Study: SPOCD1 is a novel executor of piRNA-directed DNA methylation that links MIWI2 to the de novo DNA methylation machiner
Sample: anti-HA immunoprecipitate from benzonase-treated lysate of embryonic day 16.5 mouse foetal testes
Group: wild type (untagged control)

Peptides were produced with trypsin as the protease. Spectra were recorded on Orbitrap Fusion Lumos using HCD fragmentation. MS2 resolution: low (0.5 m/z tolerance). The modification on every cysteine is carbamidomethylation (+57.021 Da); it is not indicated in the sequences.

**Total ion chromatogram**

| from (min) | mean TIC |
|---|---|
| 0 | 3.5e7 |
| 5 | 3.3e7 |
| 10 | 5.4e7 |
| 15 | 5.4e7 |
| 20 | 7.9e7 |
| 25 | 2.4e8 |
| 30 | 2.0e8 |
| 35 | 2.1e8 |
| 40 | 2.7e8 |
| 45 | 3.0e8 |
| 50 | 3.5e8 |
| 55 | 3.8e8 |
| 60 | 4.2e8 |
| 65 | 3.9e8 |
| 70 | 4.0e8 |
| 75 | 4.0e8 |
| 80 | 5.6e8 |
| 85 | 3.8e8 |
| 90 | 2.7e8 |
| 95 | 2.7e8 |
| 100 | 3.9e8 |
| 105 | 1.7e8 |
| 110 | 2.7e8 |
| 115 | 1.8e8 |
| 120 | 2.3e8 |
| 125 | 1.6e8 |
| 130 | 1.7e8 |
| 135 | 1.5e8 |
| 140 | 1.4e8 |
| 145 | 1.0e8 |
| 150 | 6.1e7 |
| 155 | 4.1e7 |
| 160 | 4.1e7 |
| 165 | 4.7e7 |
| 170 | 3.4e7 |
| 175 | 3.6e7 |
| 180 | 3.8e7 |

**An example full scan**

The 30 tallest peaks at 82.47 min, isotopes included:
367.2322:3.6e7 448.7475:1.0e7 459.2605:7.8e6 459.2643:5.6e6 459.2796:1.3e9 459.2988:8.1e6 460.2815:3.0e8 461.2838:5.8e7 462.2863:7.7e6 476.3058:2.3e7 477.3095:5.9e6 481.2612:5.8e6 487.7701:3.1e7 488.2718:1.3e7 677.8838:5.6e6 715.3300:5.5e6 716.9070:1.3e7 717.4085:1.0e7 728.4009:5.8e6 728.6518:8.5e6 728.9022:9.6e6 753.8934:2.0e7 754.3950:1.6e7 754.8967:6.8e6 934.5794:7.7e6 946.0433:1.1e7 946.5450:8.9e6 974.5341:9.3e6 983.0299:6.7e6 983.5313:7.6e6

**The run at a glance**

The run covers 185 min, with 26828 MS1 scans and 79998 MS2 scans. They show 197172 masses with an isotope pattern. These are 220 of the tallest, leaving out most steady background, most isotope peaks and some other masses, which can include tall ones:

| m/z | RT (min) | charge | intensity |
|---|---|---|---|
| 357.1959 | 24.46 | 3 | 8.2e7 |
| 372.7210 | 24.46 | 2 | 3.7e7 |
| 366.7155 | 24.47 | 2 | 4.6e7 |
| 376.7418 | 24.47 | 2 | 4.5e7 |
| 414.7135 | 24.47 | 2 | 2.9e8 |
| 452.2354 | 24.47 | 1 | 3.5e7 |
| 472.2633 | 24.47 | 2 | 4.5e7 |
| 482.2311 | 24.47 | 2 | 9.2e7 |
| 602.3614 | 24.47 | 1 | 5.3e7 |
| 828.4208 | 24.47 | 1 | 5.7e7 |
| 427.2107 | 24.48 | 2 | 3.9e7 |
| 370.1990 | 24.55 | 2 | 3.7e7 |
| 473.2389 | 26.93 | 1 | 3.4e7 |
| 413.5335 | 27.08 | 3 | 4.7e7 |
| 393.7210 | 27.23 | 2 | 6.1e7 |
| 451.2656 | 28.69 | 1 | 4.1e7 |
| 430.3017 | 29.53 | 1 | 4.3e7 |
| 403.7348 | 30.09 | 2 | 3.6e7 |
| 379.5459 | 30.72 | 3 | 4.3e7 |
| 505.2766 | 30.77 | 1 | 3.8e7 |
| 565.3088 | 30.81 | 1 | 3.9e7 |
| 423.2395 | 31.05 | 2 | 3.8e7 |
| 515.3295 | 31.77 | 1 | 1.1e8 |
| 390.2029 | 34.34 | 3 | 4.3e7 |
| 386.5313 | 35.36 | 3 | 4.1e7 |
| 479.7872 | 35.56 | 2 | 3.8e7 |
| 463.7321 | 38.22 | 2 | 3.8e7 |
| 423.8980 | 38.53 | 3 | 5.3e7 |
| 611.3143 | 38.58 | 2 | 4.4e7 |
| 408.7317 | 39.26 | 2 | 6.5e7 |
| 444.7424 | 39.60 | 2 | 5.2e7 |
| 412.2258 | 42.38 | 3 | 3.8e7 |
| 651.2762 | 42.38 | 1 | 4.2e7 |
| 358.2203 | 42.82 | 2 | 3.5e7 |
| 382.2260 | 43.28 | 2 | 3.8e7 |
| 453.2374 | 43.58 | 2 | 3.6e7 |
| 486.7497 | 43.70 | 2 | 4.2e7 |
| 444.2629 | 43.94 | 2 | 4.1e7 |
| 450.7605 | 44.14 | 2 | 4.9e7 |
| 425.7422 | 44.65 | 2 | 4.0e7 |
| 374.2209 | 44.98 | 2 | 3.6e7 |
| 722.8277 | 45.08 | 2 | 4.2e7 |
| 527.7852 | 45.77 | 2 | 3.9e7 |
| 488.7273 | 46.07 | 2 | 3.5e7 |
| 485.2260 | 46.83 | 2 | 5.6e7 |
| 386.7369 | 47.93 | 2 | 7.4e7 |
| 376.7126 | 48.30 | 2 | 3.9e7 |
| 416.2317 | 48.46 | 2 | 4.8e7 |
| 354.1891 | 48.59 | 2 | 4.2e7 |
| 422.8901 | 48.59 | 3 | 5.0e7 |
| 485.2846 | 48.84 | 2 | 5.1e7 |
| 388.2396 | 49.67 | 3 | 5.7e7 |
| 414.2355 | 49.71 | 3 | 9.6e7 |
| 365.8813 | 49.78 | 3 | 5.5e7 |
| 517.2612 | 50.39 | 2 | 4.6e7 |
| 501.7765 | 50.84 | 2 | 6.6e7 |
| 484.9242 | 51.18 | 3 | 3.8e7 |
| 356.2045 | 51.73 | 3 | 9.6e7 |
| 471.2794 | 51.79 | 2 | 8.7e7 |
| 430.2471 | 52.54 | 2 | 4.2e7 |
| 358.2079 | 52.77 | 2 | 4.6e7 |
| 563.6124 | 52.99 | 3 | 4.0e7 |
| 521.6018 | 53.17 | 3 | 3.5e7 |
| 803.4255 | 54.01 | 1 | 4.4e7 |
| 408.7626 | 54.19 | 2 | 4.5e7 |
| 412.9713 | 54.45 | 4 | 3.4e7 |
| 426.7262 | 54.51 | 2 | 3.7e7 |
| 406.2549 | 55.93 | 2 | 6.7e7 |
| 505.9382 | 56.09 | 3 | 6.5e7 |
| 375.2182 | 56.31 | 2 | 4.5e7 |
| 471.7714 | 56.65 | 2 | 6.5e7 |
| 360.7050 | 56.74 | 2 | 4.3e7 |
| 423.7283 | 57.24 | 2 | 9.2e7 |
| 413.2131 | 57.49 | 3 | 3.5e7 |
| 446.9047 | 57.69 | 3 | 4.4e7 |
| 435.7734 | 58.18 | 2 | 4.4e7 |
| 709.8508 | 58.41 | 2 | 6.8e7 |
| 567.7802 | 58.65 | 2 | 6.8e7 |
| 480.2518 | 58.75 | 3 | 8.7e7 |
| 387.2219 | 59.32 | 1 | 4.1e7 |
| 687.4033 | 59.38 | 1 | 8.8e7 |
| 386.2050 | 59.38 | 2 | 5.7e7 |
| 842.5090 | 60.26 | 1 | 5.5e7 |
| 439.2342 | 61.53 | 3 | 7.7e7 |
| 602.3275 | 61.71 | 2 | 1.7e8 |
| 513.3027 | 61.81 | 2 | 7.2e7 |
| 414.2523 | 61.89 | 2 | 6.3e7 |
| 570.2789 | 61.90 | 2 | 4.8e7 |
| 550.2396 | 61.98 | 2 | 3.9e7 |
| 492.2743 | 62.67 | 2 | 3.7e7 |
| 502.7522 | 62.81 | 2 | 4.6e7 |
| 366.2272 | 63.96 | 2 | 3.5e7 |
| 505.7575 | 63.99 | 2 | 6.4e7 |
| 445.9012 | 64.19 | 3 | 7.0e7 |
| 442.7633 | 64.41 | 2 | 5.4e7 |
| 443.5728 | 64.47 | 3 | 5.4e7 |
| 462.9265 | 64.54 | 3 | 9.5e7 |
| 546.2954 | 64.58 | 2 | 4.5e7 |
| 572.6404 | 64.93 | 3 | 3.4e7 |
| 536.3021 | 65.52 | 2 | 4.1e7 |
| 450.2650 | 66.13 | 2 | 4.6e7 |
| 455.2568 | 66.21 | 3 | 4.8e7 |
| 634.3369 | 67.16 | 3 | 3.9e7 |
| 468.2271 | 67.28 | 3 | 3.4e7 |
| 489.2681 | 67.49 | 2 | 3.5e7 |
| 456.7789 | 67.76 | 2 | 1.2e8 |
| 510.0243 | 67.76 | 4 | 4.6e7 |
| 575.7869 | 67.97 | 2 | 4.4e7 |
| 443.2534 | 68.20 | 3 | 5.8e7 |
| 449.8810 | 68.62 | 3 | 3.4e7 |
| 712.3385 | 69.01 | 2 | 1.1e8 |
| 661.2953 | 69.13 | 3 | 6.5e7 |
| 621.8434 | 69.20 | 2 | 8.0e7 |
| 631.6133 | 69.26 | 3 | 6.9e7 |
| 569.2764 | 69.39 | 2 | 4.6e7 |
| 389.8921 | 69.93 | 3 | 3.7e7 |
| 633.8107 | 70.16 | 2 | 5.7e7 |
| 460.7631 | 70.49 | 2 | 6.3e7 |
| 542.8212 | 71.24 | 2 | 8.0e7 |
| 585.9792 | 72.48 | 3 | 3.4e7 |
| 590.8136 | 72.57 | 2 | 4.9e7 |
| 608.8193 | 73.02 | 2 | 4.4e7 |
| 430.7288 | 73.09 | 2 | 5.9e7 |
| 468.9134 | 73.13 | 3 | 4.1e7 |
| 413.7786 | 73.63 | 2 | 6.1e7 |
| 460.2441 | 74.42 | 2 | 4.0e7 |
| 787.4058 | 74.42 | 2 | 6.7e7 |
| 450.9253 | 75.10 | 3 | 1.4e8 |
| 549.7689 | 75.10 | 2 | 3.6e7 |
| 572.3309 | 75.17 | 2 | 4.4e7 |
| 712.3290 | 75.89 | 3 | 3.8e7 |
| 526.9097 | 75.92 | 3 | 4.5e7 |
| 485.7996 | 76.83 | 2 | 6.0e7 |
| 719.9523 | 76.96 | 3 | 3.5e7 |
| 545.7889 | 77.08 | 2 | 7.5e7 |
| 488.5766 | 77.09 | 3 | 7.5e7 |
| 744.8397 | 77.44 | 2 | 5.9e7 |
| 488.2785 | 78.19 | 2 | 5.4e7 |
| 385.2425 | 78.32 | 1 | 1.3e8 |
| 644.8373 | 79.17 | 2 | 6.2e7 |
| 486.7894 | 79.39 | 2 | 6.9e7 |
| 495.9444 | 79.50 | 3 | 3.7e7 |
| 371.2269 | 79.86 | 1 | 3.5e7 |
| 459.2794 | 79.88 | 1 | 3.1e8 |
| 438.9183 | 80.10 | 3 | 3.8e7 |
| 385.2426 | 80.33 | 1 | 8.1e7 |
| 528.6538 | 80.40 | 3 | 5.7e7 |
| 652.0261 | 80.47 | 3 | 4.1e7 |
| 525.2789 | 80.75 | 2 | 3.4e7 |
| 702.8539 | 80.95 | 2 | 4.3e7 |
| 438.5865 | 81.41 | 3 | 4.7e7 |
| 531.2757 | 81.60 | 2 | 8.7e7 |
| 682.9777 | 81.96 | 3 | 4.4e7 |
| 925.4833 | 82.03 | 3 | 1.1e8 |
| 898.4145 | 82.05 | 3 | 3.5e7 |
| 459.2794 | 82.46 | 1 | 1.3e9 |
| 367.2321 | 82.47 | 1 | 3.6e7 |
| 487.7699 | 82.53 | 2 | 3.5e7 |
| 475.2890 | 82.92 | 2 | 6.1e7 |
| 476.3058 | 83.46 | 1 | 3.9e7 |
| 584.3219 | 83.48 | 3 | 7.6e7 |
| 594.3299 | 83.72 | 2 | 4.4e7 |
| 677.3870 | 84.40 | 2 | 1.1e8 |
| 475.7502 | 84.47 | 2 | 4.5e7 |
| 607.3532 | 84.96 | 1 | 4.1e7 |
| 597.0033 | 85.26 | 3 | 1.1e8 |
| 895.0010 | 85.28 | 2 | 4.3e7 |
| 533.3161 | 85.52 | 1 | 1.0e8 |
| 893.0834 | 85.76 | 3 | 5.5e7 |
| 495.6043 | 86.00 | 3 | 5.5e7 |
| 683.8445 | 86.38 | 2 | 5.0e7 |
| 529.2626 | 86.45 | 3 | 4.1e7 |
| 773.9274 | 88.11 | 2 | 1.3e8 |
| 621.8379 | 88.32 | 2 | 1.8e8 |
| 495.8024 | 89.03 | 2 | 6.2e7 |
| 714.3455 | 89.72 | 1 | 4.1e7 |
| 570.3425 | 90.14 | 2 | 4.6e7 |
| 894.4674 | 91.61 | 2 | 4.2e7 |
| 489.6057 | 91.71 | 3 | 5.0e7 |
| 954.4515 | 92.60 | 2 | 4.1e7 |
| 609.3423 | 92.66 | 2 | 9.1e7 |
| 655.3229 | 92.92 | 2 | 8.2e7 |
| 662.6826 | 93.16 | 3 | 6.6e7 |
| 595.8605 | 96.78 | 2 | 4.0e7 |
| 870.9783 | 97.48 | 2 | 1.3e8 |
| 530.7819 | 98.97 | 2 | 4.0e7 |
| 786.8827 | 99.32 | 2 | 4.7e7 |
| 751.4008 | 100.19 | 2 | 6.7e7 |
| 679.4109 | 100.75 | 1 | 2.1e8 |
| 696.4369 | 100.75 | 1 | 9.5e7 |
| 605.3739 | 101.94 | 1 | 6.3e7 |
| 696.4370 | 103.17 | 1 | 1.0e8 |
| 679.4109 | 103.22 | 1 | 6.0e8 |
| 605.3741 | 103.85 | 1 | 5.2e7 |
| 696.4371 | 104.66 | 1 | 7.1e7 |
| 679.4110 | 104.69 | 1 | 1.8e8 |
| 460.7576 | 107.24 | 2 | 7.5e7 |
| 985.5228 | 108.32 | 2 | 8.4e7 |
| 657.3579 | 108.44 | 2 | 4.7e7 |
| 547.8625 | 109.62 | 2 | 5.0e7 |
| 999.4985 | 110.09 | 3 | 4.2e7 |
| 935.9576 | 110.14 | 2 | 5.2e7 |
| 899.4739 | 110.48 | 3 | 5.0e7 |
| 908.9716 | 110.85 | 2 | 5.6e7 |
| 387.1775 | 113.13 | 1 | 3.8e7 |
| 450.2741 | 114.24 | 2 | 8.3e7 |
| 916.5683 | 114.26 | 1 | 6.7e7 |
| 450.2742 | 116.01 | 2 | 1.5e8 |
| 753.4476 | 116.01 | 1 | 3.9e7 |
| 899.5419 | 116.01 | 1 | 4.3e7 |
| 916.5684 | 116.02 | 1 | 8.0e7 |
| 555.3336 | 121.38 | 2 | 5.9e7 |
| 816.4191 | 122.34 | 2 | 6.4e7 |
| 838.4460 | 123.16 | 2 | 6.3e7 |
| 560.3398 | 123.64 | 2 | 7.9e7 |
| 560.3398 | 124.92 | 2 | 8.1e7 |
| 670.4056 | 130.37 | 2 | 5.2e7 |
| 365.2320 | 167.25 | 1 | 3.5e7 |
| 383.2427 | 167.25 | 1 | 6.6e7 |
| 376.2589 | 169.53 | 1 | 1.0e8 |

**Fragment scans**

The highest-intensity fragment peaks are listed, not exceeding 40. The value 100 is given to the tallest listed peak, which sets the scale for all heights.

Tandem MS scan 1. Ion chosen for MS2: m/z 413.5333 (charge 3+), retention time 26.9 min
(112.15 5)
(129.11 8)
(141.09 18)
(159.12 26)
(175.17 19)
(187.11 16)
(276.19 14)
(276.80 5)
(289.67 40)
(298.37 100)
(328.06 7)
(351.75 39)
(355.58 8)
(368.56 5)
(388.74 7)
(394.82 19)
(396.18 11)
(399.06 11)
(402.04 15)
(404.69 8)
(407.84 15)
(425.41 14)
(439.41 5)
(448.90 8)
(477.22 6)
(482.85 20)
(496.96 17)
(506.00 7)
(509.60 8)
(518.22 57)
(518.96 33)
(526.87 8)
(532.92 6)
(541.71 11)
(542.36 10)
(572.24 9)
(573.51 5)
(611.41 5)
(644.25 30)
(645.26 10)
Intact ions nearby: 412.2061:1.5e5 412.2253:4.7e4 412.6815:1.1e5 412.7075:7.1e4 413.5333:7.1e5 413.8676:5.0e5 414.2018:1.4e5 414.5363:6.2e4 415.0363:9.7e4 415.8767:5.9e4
Fragment annotation: 298.37 -> y4++ | 289.67 -> y6+++ | 351.75 -> y8+++ | 644.25 -> b6 | 159.12 -> a2 | 394.82 -> y9+++ | 175.17 -> y1 | 187.11 -> b2 | 407.84 -> precursor-H2O+++ | 645.26 -> b6 isotope | 526.87 -> y8++ | 355.58 -> y5++ or b9+++ | 328.06 -> y7+++ | 532.92 -> b9++ | 477.22 -> y3-NH3
Putative IDs: {"GEADRDTYRR": 0.90}
Protein: Small ribosomal subunit protein eS10 (Rps10, P63325)

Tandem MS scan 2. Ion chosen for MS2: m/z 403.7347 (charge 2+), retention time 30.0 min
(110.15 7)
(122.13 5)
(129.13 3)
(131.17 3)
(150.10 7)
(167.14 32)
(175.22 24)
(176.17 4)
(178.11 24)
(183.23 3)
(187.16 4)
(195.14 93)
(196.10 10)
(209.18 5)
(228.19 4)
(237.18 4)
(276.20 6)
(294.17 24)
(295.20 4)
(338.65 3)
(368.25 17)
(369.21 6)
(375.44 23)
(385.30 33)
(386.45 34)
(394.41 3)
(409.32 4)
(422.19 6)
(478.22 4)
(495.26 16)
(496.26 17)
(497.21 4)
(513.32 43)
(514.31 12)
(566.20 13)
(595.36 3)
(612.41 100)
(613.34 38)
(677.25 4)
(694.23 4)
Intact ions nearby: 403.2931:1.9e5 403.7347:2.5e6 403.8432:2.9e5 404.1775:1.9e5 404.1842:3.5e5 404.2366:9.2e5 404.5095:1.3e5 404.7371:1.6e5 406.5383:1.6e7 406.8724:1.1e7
Fragment annotation: 612.41 -> y5 | 195.14 -> b2 | 513.32 -> y4 | 613.34 -> y5 isotope | 385.30 -> y3 | 167.14 -> a2 | 175.22 -> y1 | 178.11 -> b2-NH3 | 294.17 -> b3 | 375.44 -> y6++ | 368.25 -> y3-NH3 | 496.26 -> y4-NH3 | 514.31 -> y4 isotope | 110.15 -> immonium H | 276.20 -> b3-H2O | 422.19 -> b4 | 497.21 -> y4-NH3 isotope | 595.36 -> y5-NH3
Putative IDs: {"GHVQPIR": 0.99}
Protein: Small ribosomal subunit protein eS26 (Rps26, P62855)

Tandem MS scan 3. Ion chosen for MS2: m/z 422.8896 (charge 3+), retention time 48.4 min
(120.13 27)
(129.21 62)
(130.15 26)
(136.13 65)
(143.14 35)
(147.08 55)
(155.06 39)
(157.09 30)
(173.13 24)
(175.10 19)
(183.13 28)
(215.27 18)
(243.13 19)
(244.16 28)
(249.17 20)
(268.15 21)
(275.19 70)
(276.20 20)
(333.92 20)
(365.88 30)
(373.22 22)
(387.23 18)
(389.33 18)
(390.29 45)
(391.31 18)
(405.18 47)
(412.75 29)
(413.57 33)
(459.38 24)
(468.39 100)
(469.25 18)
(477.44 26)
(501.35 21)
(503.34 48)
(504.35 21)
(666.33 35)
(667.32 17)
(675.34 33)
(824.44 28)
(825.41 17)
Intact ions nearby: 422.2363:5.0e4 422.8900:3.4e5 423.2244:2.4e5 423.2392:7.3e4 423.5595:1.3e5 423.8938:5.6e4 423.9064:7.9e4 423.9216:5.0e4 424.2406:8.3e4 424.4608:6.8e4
Fragment annotation: 275.19 -> y2 | 136.13 -> immonium Y | 147.08 -> y1 | 503.34 -> y4 | 390.29 -> y3 | 666.33 -> y5 | 412.75 -> y7++ | 183.13 -> b2-H2O | 824.44 -> y7 | 477.44 -> y8++ | 173.13 -> a2 | 373.22 -> y3-NH3 | 504.35 -> y4 isotope | 333.92 -> y5++ | 825.41 -> y7 isotope | 667.32 -> y5 isotope
Putative IDs: {"EAIEGTYIDKK": 0.99}
Protein: Small ribosomal subunit protein uS17 (Rps11, P62281)

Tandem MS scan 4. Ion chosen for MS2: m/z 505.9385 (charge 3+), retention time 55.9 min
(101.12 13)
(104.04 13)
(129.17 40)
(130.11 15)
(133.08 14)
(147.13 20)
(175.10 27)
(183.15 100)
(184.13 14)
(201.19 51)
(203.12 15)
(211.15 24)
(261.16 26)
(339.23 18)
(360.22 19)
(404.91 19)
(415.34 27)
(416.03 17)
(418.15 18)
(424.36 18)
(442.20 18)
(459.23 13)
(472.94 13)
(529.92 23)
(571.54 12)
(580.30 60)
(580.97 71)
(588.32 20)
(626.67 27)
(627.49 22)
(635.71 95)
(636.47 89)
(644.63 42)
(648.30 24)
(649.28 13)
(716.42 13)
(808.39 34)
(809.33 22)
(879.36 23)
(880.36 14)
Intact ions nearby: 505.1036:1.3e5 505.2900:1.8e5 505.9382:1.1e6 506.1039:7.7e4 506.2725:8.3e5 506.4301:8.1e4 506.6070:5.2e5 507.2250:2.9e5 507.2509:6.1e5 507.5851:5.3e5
Fragment annotation: 580.30 -> y10++ | 201.19 -> a2 | 644.63 -> y11++ | 129.17 -> y1-H2O | 415.34 -> y7++ | 261.16 -> y2 | 211.15 -> b2-H2O | 529.92 -> y9++ | 147.13 -> y1 | 588.32 -> y5 | 360.22 -> y3 | 339.23 -> b3-H2O | 442.20 -> y4-NH3 | 716.42 -> y6 | 472.94 -> y8++ | 459.23 -> y4
Putative IDs: {"EVQTNDLKEVVNK": 0.99}
Protein: Small ribosomal subunit protein eS1 (Rps3a, P97351)

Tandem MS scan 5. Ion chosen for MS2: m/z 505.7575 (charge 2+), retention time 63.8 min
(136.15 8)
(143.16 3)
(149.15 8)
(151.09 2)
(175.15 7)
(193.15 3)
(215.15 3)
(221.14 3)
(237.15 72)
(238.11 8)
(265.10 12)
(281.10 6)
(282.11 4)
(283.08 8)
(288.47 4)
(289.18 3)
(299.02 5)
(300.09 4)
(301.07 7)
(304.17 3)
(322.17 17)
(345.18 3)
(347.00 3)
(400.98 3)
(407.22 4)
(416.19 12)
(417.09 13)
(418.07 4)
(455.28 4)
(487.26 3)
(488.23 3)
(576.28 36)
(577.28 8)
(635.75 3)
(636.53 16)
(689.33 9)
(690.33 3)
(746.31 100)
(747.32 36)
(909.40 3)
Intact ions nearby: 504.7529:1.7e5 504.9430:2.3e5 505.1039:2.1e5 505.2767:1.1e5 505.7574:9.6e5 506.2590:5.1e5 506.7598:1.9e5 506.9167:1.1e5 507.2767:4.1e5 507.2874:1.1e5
Fragment annotation: 746.31 -> y7 | 237.15 -> a2 | 576.28 -> y5 | 747.32 -> y7 isotope | 322.17 -> b3 | 417.09 -> b4-H2O | 265.10 -> b2 | 416.19 -> y4 | 689.33 -> y6 | 577.28 -> y5 isotope | 136.15 -> immonium Y | 175.15 -> y1 | 455.28 -> y8++ | 418.07 -> b4-H2O isotope | 407.22 -> a4 | 345.18 -> y6++ | 909.40 -> y8 | 690.33 -> y6 isotope | 304.17 -> b3-H2O
Putative IDs: {"TYGICGAIR": 0.99}
Protein: Small ribosomal subunit protein eS21 (Rps21, Q9CQR2)

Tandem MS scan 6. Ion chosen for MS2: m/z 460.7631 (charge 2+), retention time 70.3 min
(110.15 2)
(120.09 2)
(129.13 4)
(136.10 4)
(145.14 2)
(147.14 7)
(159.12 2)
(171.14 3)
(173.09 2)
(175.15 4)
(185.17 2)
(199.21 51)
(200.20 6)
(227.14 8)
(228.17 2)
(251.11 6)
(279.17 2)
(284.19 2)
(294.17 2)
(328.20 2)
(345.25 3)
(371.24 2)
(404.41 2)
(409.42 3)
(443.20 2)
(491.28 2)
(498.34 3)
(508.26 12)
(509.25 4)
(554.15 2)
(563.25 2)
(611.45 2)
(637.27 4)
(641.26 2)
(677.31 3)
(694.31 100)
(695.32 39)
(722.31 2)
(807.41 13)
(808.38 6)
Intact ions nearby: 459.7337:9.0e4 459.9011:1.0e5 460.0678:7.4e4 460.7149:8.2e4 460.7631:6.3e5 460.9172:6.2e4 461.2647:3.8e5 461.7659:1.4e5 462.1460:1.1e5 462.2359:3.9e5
Fragment annotation: 694.31 -> y6 | 199.21 -> a2 | 695.32 -> y6 isotope | 807.41 -> y7 | 508.26 -> y4 | 227.14 -> b2 | 808.38 -> y7 isotope | 175.15 -> y1 | 136.10 -> immonium Y | 509.25 -> y4 isotope | 637.27 -> y5 | 345.25 -> y3 | 677.31 -> y6-NH3
Putative IDs: {"LIGEYGLR": 0.99}
Protein: Small ribosomal subunit protein uS4 (Rps9, Q6ZWN5)

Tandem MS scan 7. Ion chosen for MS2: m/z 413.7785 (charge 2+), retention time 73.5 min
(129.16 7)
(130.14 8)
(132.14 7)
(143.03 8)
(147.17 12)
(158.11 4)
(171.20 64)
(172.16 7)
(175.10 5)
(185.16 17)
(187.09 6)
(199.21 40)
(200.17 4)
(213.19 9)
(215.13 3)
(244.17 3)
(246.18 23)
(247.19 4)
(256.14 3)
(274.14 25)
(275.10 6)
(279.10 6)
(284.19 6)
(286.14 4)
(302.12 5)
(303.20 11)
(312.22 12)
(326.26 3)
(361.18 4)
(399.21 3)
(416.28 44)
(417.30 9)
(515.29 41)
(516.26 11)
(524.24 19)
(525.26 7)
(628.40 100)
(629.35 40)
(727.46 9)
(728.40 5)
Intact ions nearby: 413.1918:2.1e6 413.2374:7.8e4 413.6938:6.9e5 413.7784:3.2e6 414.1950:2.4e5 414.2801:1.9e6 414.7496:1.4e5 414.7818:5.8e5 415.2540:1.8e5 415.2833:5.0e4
Fragment annotation: 628.40 -> y6 | 171.20 -> a2 | 416.28 -> y4 | 515.29 -> y5 | 629.35 -> y6 isotope | 199.21 -> b2 | 524.24 -> b5 | 312.22 -> b3 | 303.20 -> y3 | 516.26 -> y5 isotope | 417.30 -> y4 isotope | 727.46 -> y7 | 525.26 -> b5 isotope | 284.19 -> a3 | 728.40 -> y7 isotope | 175.10 -> y1 | 286.14 -> y3-NH3 | 158.11 -> y1-NH3 | 215.13 -> y2-NH3 | 399.21 -> y4-NH3
Putative IDs: {"VVLVLAGR": 0.99}
Protein: Large ribosomal subunit protein eL27 (Rpl27, P61358)

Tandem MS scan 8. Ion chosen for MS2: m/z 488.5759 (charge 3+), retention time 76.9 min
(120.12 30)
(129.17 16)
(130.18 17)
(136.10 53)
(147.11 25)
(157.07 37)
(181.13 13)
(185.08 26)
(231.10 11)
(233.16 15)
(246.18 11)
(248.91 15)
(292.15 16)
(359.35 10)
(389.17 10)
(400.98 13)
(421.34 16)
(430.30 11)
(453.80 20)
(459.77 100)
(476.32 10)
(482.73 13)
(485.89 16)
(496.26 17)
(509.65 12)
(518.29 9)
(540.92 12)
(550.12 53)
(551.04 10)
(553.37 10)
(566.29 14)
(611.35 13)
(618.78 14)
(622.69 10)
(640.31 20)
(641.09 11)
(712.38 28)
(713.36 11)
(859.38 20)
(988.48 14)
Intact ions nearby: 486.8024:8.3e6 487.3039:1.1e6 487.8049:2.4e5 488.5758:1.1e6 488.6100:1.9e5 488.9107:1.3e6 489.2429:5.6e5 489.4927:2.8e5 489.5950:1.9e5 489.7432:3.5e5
Fragment annotation: 459.77 -> y11+++ | 136.10 -> immonium Y | 157.07 -> a2 | 120.12 -> immonium F | 712.38 -> y6 | 185.08 -> b2 | 147.11 -> y1 | 640.31 -> y10++ | 859.38 -> y7 | 496.26 -> y4 | 421.34 -> y7-H2O++ or y10-H2O+++ | 485.89 -> y8-H2O++ | 129.17 -> y1-H2O | 248.91 -> y4++ | 988.48 -> y8 | 482.73 -> precursor-H2O+++ | 611.35 -> y5 | 713.36 -> y6 isotope | 246.18 -> y2 | 430.30 -> y7++ | 553.37 -> b9++ | 359.35 -> y3
Putative IDs: {"SPYQEFTDHLVK": 0.99}
Protein: Small ribosomal subunit protein uS5 (Rps2, P25444)

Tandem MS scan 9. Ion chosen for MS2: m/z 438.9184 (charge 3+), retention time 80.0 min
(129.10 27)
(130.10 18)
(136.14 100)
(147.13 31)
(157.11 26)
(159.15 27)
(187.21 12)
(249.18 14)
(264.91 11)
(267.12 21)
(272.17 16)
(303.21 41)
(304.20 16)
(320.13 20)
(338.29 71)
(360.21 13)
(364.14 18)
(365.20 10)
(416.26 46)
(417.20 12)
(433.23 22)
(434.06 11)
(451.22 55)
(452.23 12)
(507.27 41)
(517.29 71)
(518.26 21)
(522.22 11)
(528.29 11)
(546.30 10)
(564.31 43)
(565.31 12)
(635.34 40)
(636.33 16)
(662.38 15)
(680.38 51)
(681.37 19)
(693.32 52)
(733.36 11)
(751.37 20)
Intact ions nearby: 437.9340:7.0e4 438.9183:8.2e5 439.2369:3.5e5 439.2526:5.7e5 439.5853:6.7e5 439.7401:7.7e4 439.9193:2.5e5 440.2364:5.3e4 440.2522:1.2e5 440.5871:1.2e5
Fragment annotation: 136.14 -> immonium Y | 517.29 -> y5 | 451.22 -> b4 | 680.38 -> y6 | 416.26 -> y4 | 564.31 -> b5 | 507.27 -> b9++ | 303.21 -> y3 | 635.34 -> b6 | 147.13 -> y1 | 129.10 -> y1-H2O | 267.12 -> b2 | 518.26 -> y5 isotope | 320.13 -> b3-H2O | 751.37 -> y7 | 681.37 -> y6 isotope | 636.33 -> b6 isotope | 662.38 -> y6-H2O | 249.18 -> b2-H2O | 452.23 -> b4 isotope | 565.31 -> b5 isotope | 417.20 -> y4 isotope | 546.30 -> b5-H2O
Putative IDs: {"EHALLAYTLGVK": 0.99}
Protein: Elongation factor 1-alpha 1 (Eef1a1, P10126) (or a close relative)

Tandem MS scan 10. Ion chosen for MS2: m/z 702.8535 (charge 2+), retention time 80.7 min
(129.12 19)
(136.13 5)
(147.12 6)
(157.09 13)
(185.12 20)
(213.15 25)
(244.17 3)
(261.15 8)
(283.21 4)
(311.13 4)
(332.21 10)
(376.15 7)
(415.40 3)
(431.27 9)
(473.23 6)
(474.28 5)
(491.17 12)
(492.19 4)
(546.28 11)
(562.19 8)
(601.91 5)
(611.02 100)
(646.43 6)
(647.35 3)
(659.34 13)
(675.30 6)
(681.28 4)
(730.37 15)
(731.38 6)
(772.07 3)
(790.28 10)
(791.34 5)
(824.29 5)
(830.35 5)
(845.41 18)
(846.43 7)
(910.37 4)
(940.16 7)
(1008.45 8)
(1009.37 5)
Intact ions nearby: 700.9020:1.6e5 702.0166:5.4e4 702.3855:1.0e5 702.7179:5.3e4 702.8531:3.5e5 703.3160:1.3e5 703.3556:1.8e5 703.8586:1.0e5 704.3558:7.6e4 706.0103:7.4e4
Fragment annotation: 611.02 -> y11++ | 185.12 -> b2 | 129.12 -> y1-H2O | 845.41 -> y8 | 730.37 -> y7 | 659.34 -> y6 | 157.09 -> a2 | 546.28 -> y5 | 332.21 -> y3 | 431.27 -> y4 | 562.19 -> y10++ | 261.15 -> y2 | 1008.45 -> y9 | 846.43 -> y8 isotope | 675.30 -> b6 | 646.43 -> y12++ | 147.12 -> y1 | 731.38 -> y7 isotope | 1009.37 -> y9 isotope | 136.13 -> immonium Y | 244.17 -> y2-NH3
Putative IDs: {"LAPDYDALDVANK": 0.99}
Protein: Large ribosomal subunit protein uL23 (Rpl23a, P62751)

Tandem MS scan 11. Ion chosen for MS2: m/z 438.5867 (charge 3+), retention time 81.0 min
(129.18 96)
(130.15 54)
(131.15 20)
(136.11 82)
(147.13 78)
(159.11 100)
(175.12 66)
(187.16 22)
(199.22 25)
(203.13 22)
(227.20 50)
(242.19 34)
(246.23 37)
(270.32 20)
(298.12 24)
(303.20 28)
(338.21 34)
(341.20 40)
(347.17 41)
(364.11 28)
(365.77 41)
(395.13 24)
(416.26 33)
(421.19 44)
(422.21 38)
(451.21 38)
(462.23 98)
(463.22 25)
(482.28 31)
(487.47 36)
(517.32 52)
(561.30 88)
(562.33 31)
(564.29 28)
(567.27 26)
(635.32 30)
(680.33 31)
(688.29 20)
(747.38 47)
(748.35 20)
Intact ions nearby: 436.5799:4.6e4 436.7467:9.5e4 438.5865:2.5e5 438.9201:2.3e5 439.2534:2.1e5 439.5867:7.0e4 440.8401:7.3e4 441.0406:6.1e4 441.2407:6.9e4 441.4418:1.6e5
Fragment annotation: 159.11 -> immonium W | 462.23 -> y4 | 561.30 -> y5 | 147.13 -> y1 | 747.38 -> y6 | 347.17 -> y3 | 341.20 -> b3 | 246.23 -> y2 | 487.47 -> y8++ | 242.19 -> b2 | 562.33 -> y5 isotope | 567.27 -> b5 | 463.22 -> y4 isotope | 748.35 -> y6 isotope
Putative IDs: {"LKVPEWVDTVK": 0.99}
Protein: Small ribosomal subunit protein eS19 (Rps19, Q9CZX8)

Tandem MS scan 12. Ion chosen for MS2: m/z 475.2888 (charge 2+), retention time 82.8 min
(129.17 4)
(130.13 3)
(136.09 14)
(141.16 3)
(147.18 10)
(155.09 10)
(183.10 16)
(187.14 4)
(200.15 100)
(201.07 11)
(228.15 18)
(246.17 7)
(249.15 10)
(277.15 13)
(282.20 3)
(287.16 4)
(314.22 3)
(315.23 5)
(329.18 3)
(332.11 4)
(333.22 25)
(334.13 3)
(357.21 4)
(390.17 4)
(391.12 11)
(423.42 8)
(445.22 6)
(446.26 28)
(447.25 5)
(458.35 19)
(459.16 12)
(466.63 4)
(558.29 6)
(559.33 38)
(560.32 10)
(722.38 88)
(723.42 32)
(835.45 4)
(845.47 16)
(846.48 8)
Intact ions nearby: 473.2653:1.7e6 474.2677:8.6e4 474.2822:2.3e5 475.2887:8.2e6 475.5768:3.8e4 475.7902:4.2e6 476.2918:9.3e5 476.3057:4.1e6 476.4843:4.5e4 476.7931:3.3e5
Fragment annotation: 200.15 -> a2 | 722.38 -> y6 | 559.33 -> y5 | 723.42 -> y6 isotope | 446.26 -> y4 | 333.22 -> y3 | 228.15 -> b2 | 136.09 -> immonium Y | 391.12 -> b3 | 147.18 -> y1 | 560.32 -> y5 isotope | 246.17 -> y2 | 315.23 -> y3-H2O | 447.25 -> y4 isotope | 835.45 -> y7 | 129.17 -> y1-H2O
Putative IDs: {"NLYIISVK": 0.99}
Protein: Large ribosomal subunit protein uL14 (Rpl23, P62830)

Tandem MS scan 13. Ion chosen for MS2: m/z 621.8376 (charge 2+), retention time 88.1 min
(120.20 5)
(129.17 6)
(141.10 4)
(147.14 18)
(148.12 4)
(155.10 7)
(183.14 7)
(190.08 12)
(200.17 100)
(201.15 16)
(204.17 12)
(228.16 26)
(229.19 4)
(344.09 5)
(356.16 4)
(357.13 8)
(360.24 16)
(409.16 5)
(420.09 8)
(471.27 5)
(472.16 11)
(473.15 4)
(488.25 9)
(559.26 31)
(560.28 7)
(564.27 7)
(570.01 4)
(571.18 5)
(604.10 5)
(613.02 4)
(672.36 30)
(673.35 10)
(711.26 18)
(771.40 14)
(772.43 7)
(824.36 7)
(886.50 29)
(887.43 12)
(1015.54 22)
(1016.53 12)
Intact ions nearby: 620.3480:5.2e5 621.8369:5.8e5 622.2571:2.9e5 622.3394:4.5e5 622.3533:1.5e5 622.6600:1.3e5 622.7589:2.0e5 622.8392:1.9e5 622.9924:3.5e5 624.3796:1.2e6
Fragment annotation: 200.17 -> a2 | 559.26 -> y6 | 672.36 -> y7 | 886.50 -> y9 | 228.16 -> b2 | 1015.54 -> y10 | 147.14 -> y1 | 360.24 -> y4 | 771.40 -> y8 | 204.17 -> y2 | 887.43 -> y9 isotope | 1016.53 -> y10 isotope | 472.16 -> b4 | 673.35 -> y7 isotope | 488.25 -> y5 | 357.13 -> b3 | 560.28 -> y6 isotope | 772.43 -> y8 isotope | 129.17 -> y1-H2O | 571.18 -> b5 | 471.27 -> y5-NH3 | 473.15 -> b4 isotope | 613.02 -> precursor-H2O++
Putative IDs: {"NIEDVIAQGVGK": 0.99}
Protein: Large ribosomal subunit protein P2 (Rplp2, P99027)

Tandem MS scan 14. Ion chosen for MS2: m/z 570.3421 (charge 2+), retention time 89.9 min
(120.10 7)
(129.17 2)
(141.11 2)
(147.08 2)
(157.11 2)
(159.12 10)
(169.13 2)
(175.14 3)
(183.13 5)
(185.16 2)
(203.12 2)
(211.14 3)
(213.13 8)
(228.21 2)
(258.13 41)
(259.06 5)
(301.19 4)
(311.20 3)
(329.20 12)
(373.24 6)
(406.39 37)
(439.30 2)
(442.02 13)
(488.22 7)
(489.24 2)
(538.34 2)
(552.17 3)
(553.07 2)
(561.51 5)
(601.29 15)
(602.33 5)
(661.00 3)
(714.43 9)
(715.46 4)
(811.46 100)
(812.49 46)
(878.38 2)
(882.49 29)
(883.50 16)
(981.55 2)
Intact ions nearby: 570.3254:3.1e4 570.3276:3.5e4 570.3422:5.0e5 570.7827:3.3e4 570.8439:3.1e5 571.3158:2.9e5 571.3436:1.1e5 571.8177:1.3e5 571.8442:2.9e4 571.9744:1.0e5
Fragment annotation: 811.46 -> y7 | 812.49 -> y7 isotope | 258.13 -> b3 | 406.39 -> y7++ | 882.49 -> y8 | 883.50 -> y8 isotope | 601.29 -> y5 | 442.02 -> y8++ | 329.20 -> b4 | 159.12 -> b2 | 714.43 -> y6 | 488.22 -> y4 | 373.24 -> y3 | 602.33 -> y5 isotope | 561.51 -> precursor-H2O++ | 715.46 -> y6 isotope | 311.20 -> b4-H2O | 175.14 -> y1 | 981.55 -> y9 | 141.11 -> b2-H2O | 157.11 -> y1-H2O | 489.24 -> y4 isotope
Putative IDs: {"TGVAPIIDVVR": 0.99}
Protein: Large ribosomal subunit protein uL15 (Rpl27a, P14115)

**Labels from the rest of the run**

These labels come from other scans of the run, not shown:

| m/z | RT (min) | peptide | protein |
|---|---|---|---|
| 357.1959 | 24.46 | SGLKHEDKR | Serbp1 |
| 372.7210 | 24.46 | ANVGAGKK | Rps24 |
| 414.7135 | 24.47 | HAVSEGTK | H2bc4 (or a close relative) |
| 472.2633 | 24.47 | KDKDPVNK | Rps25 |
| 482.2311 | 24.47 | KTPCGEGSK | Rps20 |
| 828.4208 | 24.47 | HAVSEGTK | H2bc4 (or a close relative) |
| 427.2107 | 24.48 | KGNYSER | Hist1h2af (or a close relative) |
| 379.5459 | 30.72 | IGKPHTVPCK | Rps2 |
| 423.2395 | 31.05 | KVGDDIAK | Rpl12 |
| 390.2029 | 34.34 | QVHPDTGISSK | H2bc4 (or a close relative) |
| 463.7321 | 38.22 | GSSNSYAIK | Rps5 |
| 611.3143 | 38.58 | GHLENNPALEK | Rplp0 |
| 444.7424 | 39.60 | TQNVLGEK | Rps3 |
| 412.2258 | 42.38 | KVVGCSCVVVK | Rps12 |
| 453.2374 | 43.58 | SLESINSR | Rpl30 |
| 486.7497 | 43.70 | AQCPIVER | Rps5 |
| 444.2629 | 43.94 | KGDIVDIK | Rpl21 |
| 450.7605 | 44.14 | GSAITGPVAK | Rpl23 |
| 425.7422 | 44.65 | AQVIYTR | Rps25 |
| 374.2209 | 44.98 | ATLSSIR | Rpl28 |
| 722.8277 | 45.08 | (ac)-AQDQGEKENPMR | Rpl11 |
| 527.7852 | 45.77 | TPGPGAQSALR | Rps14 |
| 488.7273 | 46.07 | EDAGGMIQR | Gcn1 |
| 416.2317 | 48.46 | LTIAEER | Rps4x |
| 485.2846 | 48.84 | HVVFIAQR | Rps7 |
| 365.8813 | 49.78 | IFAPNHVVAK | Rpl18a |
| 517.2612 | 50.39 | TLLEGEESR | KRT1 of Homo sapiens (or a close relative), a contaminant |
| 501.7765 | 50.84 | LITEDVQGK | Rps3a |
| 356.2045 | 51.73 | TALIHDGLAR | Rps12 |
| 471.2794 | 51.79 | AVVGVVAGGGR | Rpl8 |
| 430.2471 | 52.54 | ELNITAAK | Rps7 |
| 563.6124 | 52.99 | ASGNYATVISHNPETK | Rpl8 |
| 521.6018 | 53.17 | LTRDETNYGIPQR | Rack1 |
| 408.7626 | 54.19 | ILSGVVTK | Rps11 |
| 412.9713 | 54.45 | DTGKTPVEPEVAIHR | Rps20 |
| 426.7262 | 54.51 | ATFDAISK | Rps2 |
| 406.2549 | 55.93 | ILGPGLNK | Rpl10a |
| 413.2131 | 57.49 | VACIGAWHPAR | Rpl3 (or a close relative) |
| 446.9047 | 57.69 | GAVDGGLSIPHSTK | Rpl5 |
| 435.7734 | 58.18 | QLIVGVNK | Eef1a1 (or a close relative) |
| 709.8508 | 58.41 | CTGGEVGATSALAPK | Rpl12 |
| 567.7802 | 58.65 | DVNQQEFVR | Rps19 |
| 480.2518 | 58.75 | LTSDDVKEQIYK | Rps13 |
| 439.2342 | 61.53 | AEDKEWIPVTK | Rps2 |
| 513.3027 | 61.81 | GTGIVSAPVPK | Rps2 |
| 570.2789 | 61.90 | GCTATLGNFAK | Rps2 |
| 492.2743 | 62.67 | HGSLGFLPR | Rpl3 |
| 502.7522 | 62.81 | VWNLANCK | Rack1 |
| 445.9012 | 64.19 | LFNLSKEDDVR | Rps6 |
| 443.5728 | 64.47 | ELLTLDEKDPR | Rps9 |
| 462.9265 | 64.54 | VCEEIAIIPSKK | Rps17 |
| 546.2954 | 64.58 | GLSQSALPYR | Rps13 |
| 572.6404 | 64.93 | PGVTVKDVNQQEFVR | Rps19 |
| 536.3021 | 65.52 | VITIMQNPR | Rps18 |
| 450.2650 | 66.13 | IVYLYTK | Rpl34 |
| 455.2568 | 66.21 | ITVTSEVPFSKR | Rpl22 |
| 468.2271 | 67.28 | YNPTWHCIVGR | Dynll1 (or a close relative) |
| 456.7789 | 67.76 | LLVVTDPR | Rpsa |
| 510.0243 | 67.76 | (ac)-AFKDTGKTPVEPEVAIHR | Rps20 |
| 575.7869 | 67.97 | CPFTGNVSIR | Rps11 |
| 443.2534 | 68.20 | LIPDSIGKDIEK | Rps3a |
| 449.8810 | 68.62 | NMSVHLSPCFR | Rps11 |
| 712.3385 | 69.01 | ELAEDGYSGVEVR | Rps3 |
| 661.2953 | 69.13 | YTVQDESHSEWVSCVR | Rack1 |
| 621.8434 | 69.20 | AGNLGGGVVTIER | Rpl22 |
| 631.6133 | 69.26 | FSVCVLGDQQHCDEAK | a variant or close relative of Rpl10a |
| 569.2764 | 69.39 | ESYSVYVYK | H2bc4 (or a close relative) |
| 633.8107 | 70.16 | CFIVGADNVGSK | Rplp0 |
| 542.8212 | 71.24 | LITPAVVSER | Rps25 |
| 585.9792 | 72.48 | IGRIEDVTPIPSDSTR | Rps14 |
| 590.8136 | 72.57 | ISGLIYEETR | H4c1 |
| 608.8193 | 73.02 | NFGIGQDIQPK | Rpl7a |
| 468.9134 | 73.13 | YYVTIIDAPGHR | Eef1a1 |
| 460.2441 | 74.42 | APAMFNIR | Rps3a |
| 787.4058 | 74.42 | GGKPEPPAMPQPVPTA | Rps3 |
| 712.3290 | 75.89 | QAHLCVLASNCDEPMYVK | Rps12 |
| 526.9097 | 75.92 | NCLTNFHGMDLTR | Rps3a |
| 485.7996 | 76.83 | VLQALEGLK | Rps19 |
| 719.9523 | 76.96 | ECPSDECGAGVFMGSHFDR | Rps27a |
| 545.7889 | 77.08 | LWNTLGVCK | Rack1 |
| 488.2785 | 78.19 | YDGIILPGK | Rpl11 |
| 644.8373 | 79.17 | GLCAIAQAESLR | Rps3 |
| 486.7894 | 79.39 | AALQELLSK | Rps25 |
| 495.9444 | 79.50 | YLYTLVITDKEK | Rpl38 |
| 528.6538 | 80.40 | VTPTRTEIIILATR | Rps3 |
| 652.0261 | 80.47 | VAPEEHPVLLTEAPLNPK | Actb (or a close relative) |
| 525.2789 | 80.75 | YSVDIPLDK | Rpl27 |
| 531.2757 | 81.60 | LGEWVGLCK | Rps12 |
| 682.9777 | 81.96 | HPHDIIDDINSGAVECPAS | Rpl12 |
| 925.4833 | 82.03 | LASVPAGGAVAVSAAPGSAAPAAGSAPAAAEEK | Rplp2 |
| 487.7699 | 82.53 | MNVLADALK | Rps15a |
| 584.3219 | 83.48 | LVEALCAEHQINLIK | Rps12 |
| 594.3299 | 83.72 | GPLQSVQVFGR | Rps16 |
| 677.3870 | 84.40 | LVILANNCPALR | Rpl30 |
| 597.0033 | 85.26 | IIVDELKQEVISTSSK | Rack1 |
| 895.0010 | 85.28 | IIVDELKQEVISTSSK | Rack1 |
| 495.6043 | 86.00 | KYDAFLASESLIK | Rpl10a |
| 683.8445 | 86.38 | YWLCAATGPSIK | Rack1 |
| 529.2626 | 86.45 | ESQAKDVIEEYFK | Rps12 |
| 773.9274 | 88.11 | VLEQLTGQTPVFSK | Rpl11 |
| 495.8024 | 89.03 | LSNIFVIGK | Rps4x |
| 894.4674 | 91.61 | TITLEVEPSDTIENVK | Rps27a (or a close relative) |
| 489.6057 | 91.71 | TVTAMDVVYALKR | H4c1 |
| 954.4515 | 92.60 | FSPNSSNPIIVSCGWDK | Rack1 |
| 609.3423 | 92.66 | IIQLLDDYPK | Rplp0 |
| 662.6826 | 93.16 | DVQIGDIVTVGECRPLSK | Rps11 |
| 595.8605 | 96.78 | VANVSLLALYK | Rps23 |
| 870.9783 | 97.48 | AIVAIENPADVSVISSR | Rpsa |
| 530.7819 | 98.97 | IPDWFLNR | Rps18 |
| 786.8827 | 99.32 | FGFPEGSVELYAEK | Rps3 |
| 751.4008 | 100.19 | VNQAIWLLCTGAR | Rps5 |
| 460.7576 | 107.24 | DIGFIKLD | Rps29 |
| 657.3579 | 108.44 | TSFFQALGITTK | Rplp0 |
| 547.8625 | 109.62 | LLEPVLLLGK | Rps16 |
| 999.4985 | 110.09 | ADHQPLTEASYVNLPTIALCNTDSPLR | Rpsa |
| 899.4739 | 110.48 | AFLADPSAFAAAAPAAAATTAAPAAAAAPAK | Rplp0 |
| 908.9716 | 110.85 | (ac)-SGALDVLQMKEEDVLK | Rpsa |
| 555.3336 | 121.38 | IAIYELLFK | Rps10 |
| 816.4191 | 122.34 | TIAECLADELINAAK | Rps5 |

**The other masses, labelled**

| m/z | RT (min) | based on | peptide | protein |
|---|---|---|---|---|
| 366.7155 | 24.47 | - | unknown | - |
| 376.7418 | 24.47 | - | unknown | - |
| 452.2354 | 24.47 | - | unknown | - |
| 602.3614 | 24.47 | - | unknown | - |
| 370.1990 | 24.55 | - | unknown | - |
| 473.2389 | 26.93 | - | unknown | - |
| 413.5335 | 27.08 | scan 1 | GEADRDTYRR | Rps10 |
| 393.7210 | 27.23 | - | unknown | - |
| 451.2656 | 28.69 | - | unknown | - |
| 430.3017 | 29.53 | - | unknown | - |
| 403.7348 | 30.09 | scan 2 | GHVQPIR | Rps26 |
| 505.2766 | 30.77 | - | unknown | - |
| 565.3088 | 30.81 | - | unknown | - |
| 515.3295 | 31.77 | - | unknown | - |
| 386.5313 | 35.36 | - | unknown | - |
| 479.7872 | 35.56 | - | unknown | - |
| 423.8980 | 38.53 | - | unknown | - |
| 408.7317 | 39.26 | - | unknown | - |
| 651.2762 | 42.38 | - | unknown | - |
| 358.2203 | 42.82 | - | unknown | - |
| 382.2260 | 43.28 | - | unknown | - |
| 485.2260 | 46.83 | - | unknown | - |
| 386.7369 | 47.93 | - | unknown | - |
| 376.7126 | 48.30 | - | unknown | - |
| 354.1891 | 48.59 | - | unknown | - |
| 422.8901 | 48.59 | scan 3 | EAIEGTYIDKK | Rps11 |
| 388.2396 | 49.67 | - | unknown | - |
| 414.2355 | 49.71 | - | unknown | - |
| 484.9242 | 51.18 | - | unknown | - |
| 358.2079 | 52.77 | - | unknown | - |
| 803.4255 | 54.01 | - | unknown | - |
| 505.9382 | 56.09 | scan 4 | EVQTNDLKEVVNK | Rps3a |
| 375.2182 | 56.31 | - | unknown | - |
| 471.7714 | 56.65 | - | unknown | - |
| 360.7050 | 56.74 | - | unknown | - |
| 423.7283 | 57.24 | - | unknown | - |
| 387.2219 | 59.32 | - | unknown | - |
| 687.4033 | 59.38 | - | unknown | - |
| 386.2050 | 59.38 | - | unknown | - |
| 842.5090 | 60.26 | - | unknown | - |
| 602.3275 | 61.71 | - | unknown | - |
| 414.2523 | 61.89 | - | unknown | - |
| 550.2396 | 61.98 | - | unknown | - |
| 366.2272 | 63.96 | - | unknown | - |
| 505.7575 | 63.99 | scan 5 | TYGICGAIR | Rps21 |
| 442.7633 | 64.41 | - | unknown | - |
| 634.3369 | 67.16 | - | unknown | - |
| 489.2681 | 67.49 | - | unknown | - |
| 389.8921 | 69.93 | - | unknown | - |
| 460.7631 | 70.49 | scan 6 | LIGEYGLR | Rps9 |
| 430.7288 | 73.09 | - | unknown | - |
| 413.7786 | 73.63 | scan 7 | VVLVLAGR | Rpl27 |
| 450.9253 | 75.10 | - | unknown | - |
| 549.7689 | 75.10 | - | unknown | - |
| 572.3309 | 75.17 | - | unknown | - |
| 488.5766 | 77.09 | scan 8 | SPYQEFTDHLVK | Rps2 |
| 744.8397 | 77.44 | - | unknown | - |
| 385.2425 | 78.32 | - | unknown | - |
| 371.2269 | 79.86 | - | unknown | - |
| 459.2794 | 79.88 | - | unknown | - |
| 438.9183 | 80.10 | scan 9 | EHALLAYTLGVK | Eef1a1 (or a close relative) |
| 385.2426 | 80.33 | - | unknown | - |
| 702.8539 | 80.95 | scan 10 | LAPDYDALDVANK | Rpl23a |
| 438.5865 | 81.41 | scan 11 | LKVPEWVDTVK | Rps19 |
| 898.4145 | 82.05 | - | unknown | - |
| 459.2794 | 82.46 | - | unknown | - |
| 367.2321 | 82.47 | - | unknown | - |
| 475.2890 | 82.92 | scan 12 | NLYIISVK | Rpl23 |
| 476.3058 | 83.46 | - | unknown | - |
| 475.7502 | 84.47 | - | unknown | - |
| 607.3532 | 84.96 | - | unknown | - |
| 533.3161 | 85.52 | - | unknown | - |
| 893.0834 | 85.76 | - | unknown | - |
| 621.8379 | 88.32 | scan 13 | NIEDVIAQGVGK | Rplp2 |
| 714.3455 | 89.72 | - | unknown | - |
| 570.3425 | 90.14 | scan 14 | TGVAPIIDVVR | Rpl27a |
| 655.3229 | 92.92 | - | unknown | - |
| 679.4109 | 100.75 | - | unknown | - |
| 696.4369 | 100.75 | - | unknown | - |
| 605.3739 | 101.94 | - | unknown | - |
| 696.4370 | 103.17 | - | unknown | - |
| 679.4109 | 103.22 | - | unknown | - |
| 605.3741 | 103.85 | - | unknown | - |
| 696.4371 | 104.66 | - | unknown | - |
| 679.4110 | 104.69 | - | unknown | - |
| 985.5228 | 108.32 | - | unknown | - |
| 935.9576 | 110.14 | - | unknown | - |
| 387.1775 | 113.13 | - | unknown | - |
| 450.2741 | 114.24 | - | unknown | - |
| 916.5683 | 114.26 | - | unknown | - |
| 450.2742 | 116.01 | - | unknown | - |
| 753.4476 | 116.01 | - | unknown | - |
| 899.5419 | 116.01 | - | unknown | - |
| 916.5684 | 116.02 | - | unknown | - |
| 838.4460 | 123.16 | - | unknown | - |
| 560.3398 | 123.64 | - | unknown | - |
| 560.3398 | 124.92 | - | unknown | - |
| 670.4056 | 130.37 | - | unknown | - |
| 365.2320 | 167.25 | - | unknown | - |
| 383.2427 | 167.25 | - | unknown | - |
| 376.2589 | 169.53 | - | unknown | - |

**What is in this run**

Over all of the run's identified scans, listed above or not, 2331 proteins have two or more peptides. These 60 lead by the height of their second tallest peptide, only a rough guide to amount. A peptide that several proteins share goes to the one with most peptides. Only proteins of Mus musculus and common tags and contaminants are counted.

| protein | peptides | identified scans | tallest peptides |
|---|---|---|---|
| Histone H2B type 1-C/E/G (H2bc4, Q6ZWY9) (or a close relative) | 11 | 17 | 2.9e8 1.7e8 4.6e7 |
| Large ribosomal subunit protein P2 (Rplp2, P99027) | 19 | 46 | 1.8e8 1.4e8 1.1e8 |
| Small ribosomal subunit protein uS2 (Rpsa, P14206) | 18 | 41 | 1.3e8 1.2e8 7.9e7 |
| Large ribosomal subunit protein eL30 (Rpl30, P62889) | 13 | 31 | 1.3e8 1.1e8 3.6e7 |
| Elongation factor 1-alpha 1 (Eef1a1, P10126) | 34 | 101 | 1.8e8 9.4e7 4.4e7 |
| Small ribosomal subunit protein eS12 (Rps12, P63323) | 19 | 56 | 9.6e7 8.7e7 7.6e7 |
| Small ribosomal subunit protein uS15 (Rps13, P62301) | 19 | 34 | 8.9e7 8.7e7 4.8e7 |
| Small ribosomal subunit protein RACK1 (Rack1, P68040) | 36 | 84 | 1.1e8 7.5e7 6.5e7 |
| Small ribosomal subunit protein uS5 (Rps2, P25444) | 20 | 37 | 7.7e7 7.5e7 7.2e7 |
| Small ribosomal subunit protein eS25 (Rps25, P62852) | 14 | 18 | 8.0e7 6.9e7 4.5e7 |
| Large ribosomal subunit protein uL11 (Rpl12, P35979) | 12 | 25 | 1.3e8 6.8e7 4.4e7 |
| Small ribosomal subunit protein uS3 (Rps3, P62908) | 31 | 65 | 1.1e8 6.7e7 6.2e7 |
| Large ribosomal subunit protein uL1 (Rpl10a, P53026) | 19 | 41 | 6.9e7 6.7e7 5.5e7 |
| Small ribosomal subunit protein eS1 (Rps3a, P97351) | 42 | 84 | 6.6e7 6.5e7 6.1e7 |
| Small ribosomal subunit protein uS7 (Rps5, P97461) | 19 | 50 | 6.7e7 6.4e7 5.2e7 |
| Large ribosomal subunit protein uL10 (Rplp0, P14869) | 25 | 47 | 9.1e7 6.1e7 5.7e7 |
| Small ribosomal subunit protein eS19 (Rps19, Q9CZX8) | 21 | 44 | 6.8e7 6.0e7 4.7e7 |
| Histone H4 (H4c1, P62806) | 14 | 35 | 1.4e8 5.7e7 5.0e7 |
| Small ribosomal subunit protein uS4 (Rps9, Q6ZWN5) | 24 | 34 | 6.3e7 5.4e7 3.8e7 |
| Large ribosomal subunit protein uL5 (Rpl11, Q9CXW4) | 15 | 32 | 1.3e8 5.4e7 4.2e7 |
| Small ribosomal subunit protein uS13 (Rps18, P62270) | 26 | 52 | 5.4e7 5.2e7 4.1e7 |
| Small ribosomal subunit protein uS17 (Rps11, P62281) | 26 | 41 | 6.6e7 5.0e7 4.6e7 |
| Large ribosomal subunit protein uL14 (Rpl23, P62830) | 16 | 47 | 6.1e7 4.9e7 2.7e7 |
| Small ribosomal subunit protein eS4 (Rps4x, P62702) | 38 | 65 | 6.2e7 4.8e7 2.2e7 |
| Large ribosomal subunit protein eL22 (Rpl22, P67984) | 8 | 15 | 8.0e7 4.8e7 1.9e7 |
| Small ribosomal subunit protein eS10 (Rps10, P63325) | 20 | 41 | 5.9e7 4.7e7 4.0e7 |
| Small ribosomal subunit protein uS10 (Rps20, P60867) | 11 | 25 | 9.2e7 4.6e7 3.4e7 |
| Small ribosomal subunit protein uS9 (Rps16, P14131) | 19 | 37 | 5.0e7 4.4e7 3.1e7 |
| Large ribosomal subunit protein eL20 (Rpl18a, P62717) | 18 | 33 | 5.5e7 4.4e7 2.2e7 |
| Ubiquitin-ribosomal protein eS31 fusion protein (Rps27a, P62983) | 20 | 53 | 5.3e7 4.2e7 3.5e7 |
| Small ribosomal subunit protein eS7 (Rps7, P62082) | 19 | 32 | 5.1e7 4.2e7 2.1e7 |
| Histone H2A type 1-F (Hist1h2af, Q8CGP5) | 12 | 19 | 1.5e8 4.2e7 3.9e7 |
| Large ribosomal subunit protein eL21 (Rpl21, O09167) | 16 | 34 | 7.3e7 4.1e7 2.7e7 |
| Large ribosomal subunit protein eL27 (Rpl27, P61358) | 15 | 32 | 6.1e7 4.1e7 3.8e7 |
| Large ribosomal subunit protein uL2 (Rpl8, P62918) | 23 | 38 | 8.7e7 4.0e7 3.3e7 |
| Small ribosomal subunit protein eS17 (Rps17, P63276) | 13 | 29 | 9.5e7 3.9e7 2.8e7 |
| Keratin, type I cytoskeletal 10 (KRT10, P13645, Homo sapiens), a common contaminant | 32 | 53 | 4.7e7 3.7e7 2.6e7 |
| Large ribosomal subunit protein uL3 (Rpl3, P27659) | 39 | 81 | 3.7e7 3.5e7 2.8e7 |
| Small ribosomal subunit protein uS11 (Rps14, P62264) | 12 | 28 | 3.9e7 3.4e7 2.3e7 |
| Small ribosomal subunit protein eS21 (Rps21, Q9CQR2) | 12 | 48 | 6.4e7 3.3e7 3.0e7 |
| Large ribosomal subunit protein eL13 (Rpl13, P47963) | 21 | 37 | 3.4e7 3.3e7 2.4e7 |
| Small ribosomal subunit protein uS8 (Rps15a, P62245) | 13 | 30 | 3.5e7 3.3e7 3.3e7 |
| Large ribosomal subunit protein uL6 (Rpl9, P51410) | 16 | 31 | 3.9e7 3.2e7 3.1e7 |
| Small ribosomal subunit protein eS28 (Rps28, P62858) | 10 | 22 | 4.1e7 3.2e7 2.2e7 |
| Large ribosomal subunit protein eL34 (Rpl34, Q9D1R9) | 10 | 13 | 4.6e7 3.2e7 3.0e7 |
| Small ribosomal subunit protein eS26 (Rps26, P62855) | 5 | 11 | 3.6e7 3.2e7 1.1e7 |
| Small ribosomal subunit protein eS6 (Rps6, P62754) | 23 | 46 | 7.0e7 3.1e7 1.8e7 |
| Large ribosomal subunit protein uL18 (Rpl5, P47962) | 31 | 81 | 4.4e7 3.0e7 2.7e7 |
| Large ribosomal subunit protein uL16 (Rpl10, Q6ZWV3) | 23 | 50 | 3.4e7 3.0e7 2.6e7 |
| Large ribosomal subunit protein eL8 (Rpl7a, P12970) | 26 | 46 | 4.4e7 3.0e7 2.9e7 |
| Large ribosomal subunit protein uL23 (Rpl23a, P62751) | 17 | 35 | 4.3e7 3.0e7 2.5e7 |
| Large ribosomal subunit protein eL31 (Rpl31, P62900) | 11 | 19 | 8.7e7 3.0e7 2.8e7 |
| Large ribosomal subunit protein uL24 (Rpl26, P61255) | 16 | 37 | 3.7e7 2.9e7 2.7e7 |
| Large ribosomal subunit protein eL14 (Rpl14, Q9CR57) | 14 | 22 | 3.1e7 2.9e7 2.0e7 |
| Large ribosomal subunit protein uL29 (Rpl35, Q6ZWV7) | 10 | 21 | 2.9e7 2.9e7 2.8e7 |
| Small ribosomal subunit protein uS14 (Rps29, P62274) | 5 | 11 | 7.5e7 2.9e7 2.6e7 |
| SERPINE1 mRNA-binding protein 1 (Serbp1, Q9CY58) | 35 | 68 | 8.2e7 2.7e7 1.8e7 |
| Large ribosomal subunit protein uL13 (Rpl13a, P19253) | 18 | 30 | 3.3e7 2.7e7 2.2e7 |
| Small ribosomal subunit protein eS8 (Rps8, P62242) | 19 | 34 | 3.2e7 2.6e7 2.5e7 |
| Large ribosomal subunit protein eL28 (Rpl28, P41105) | 16 | 34 | 3.6e7 2.6e7 2.0e7 |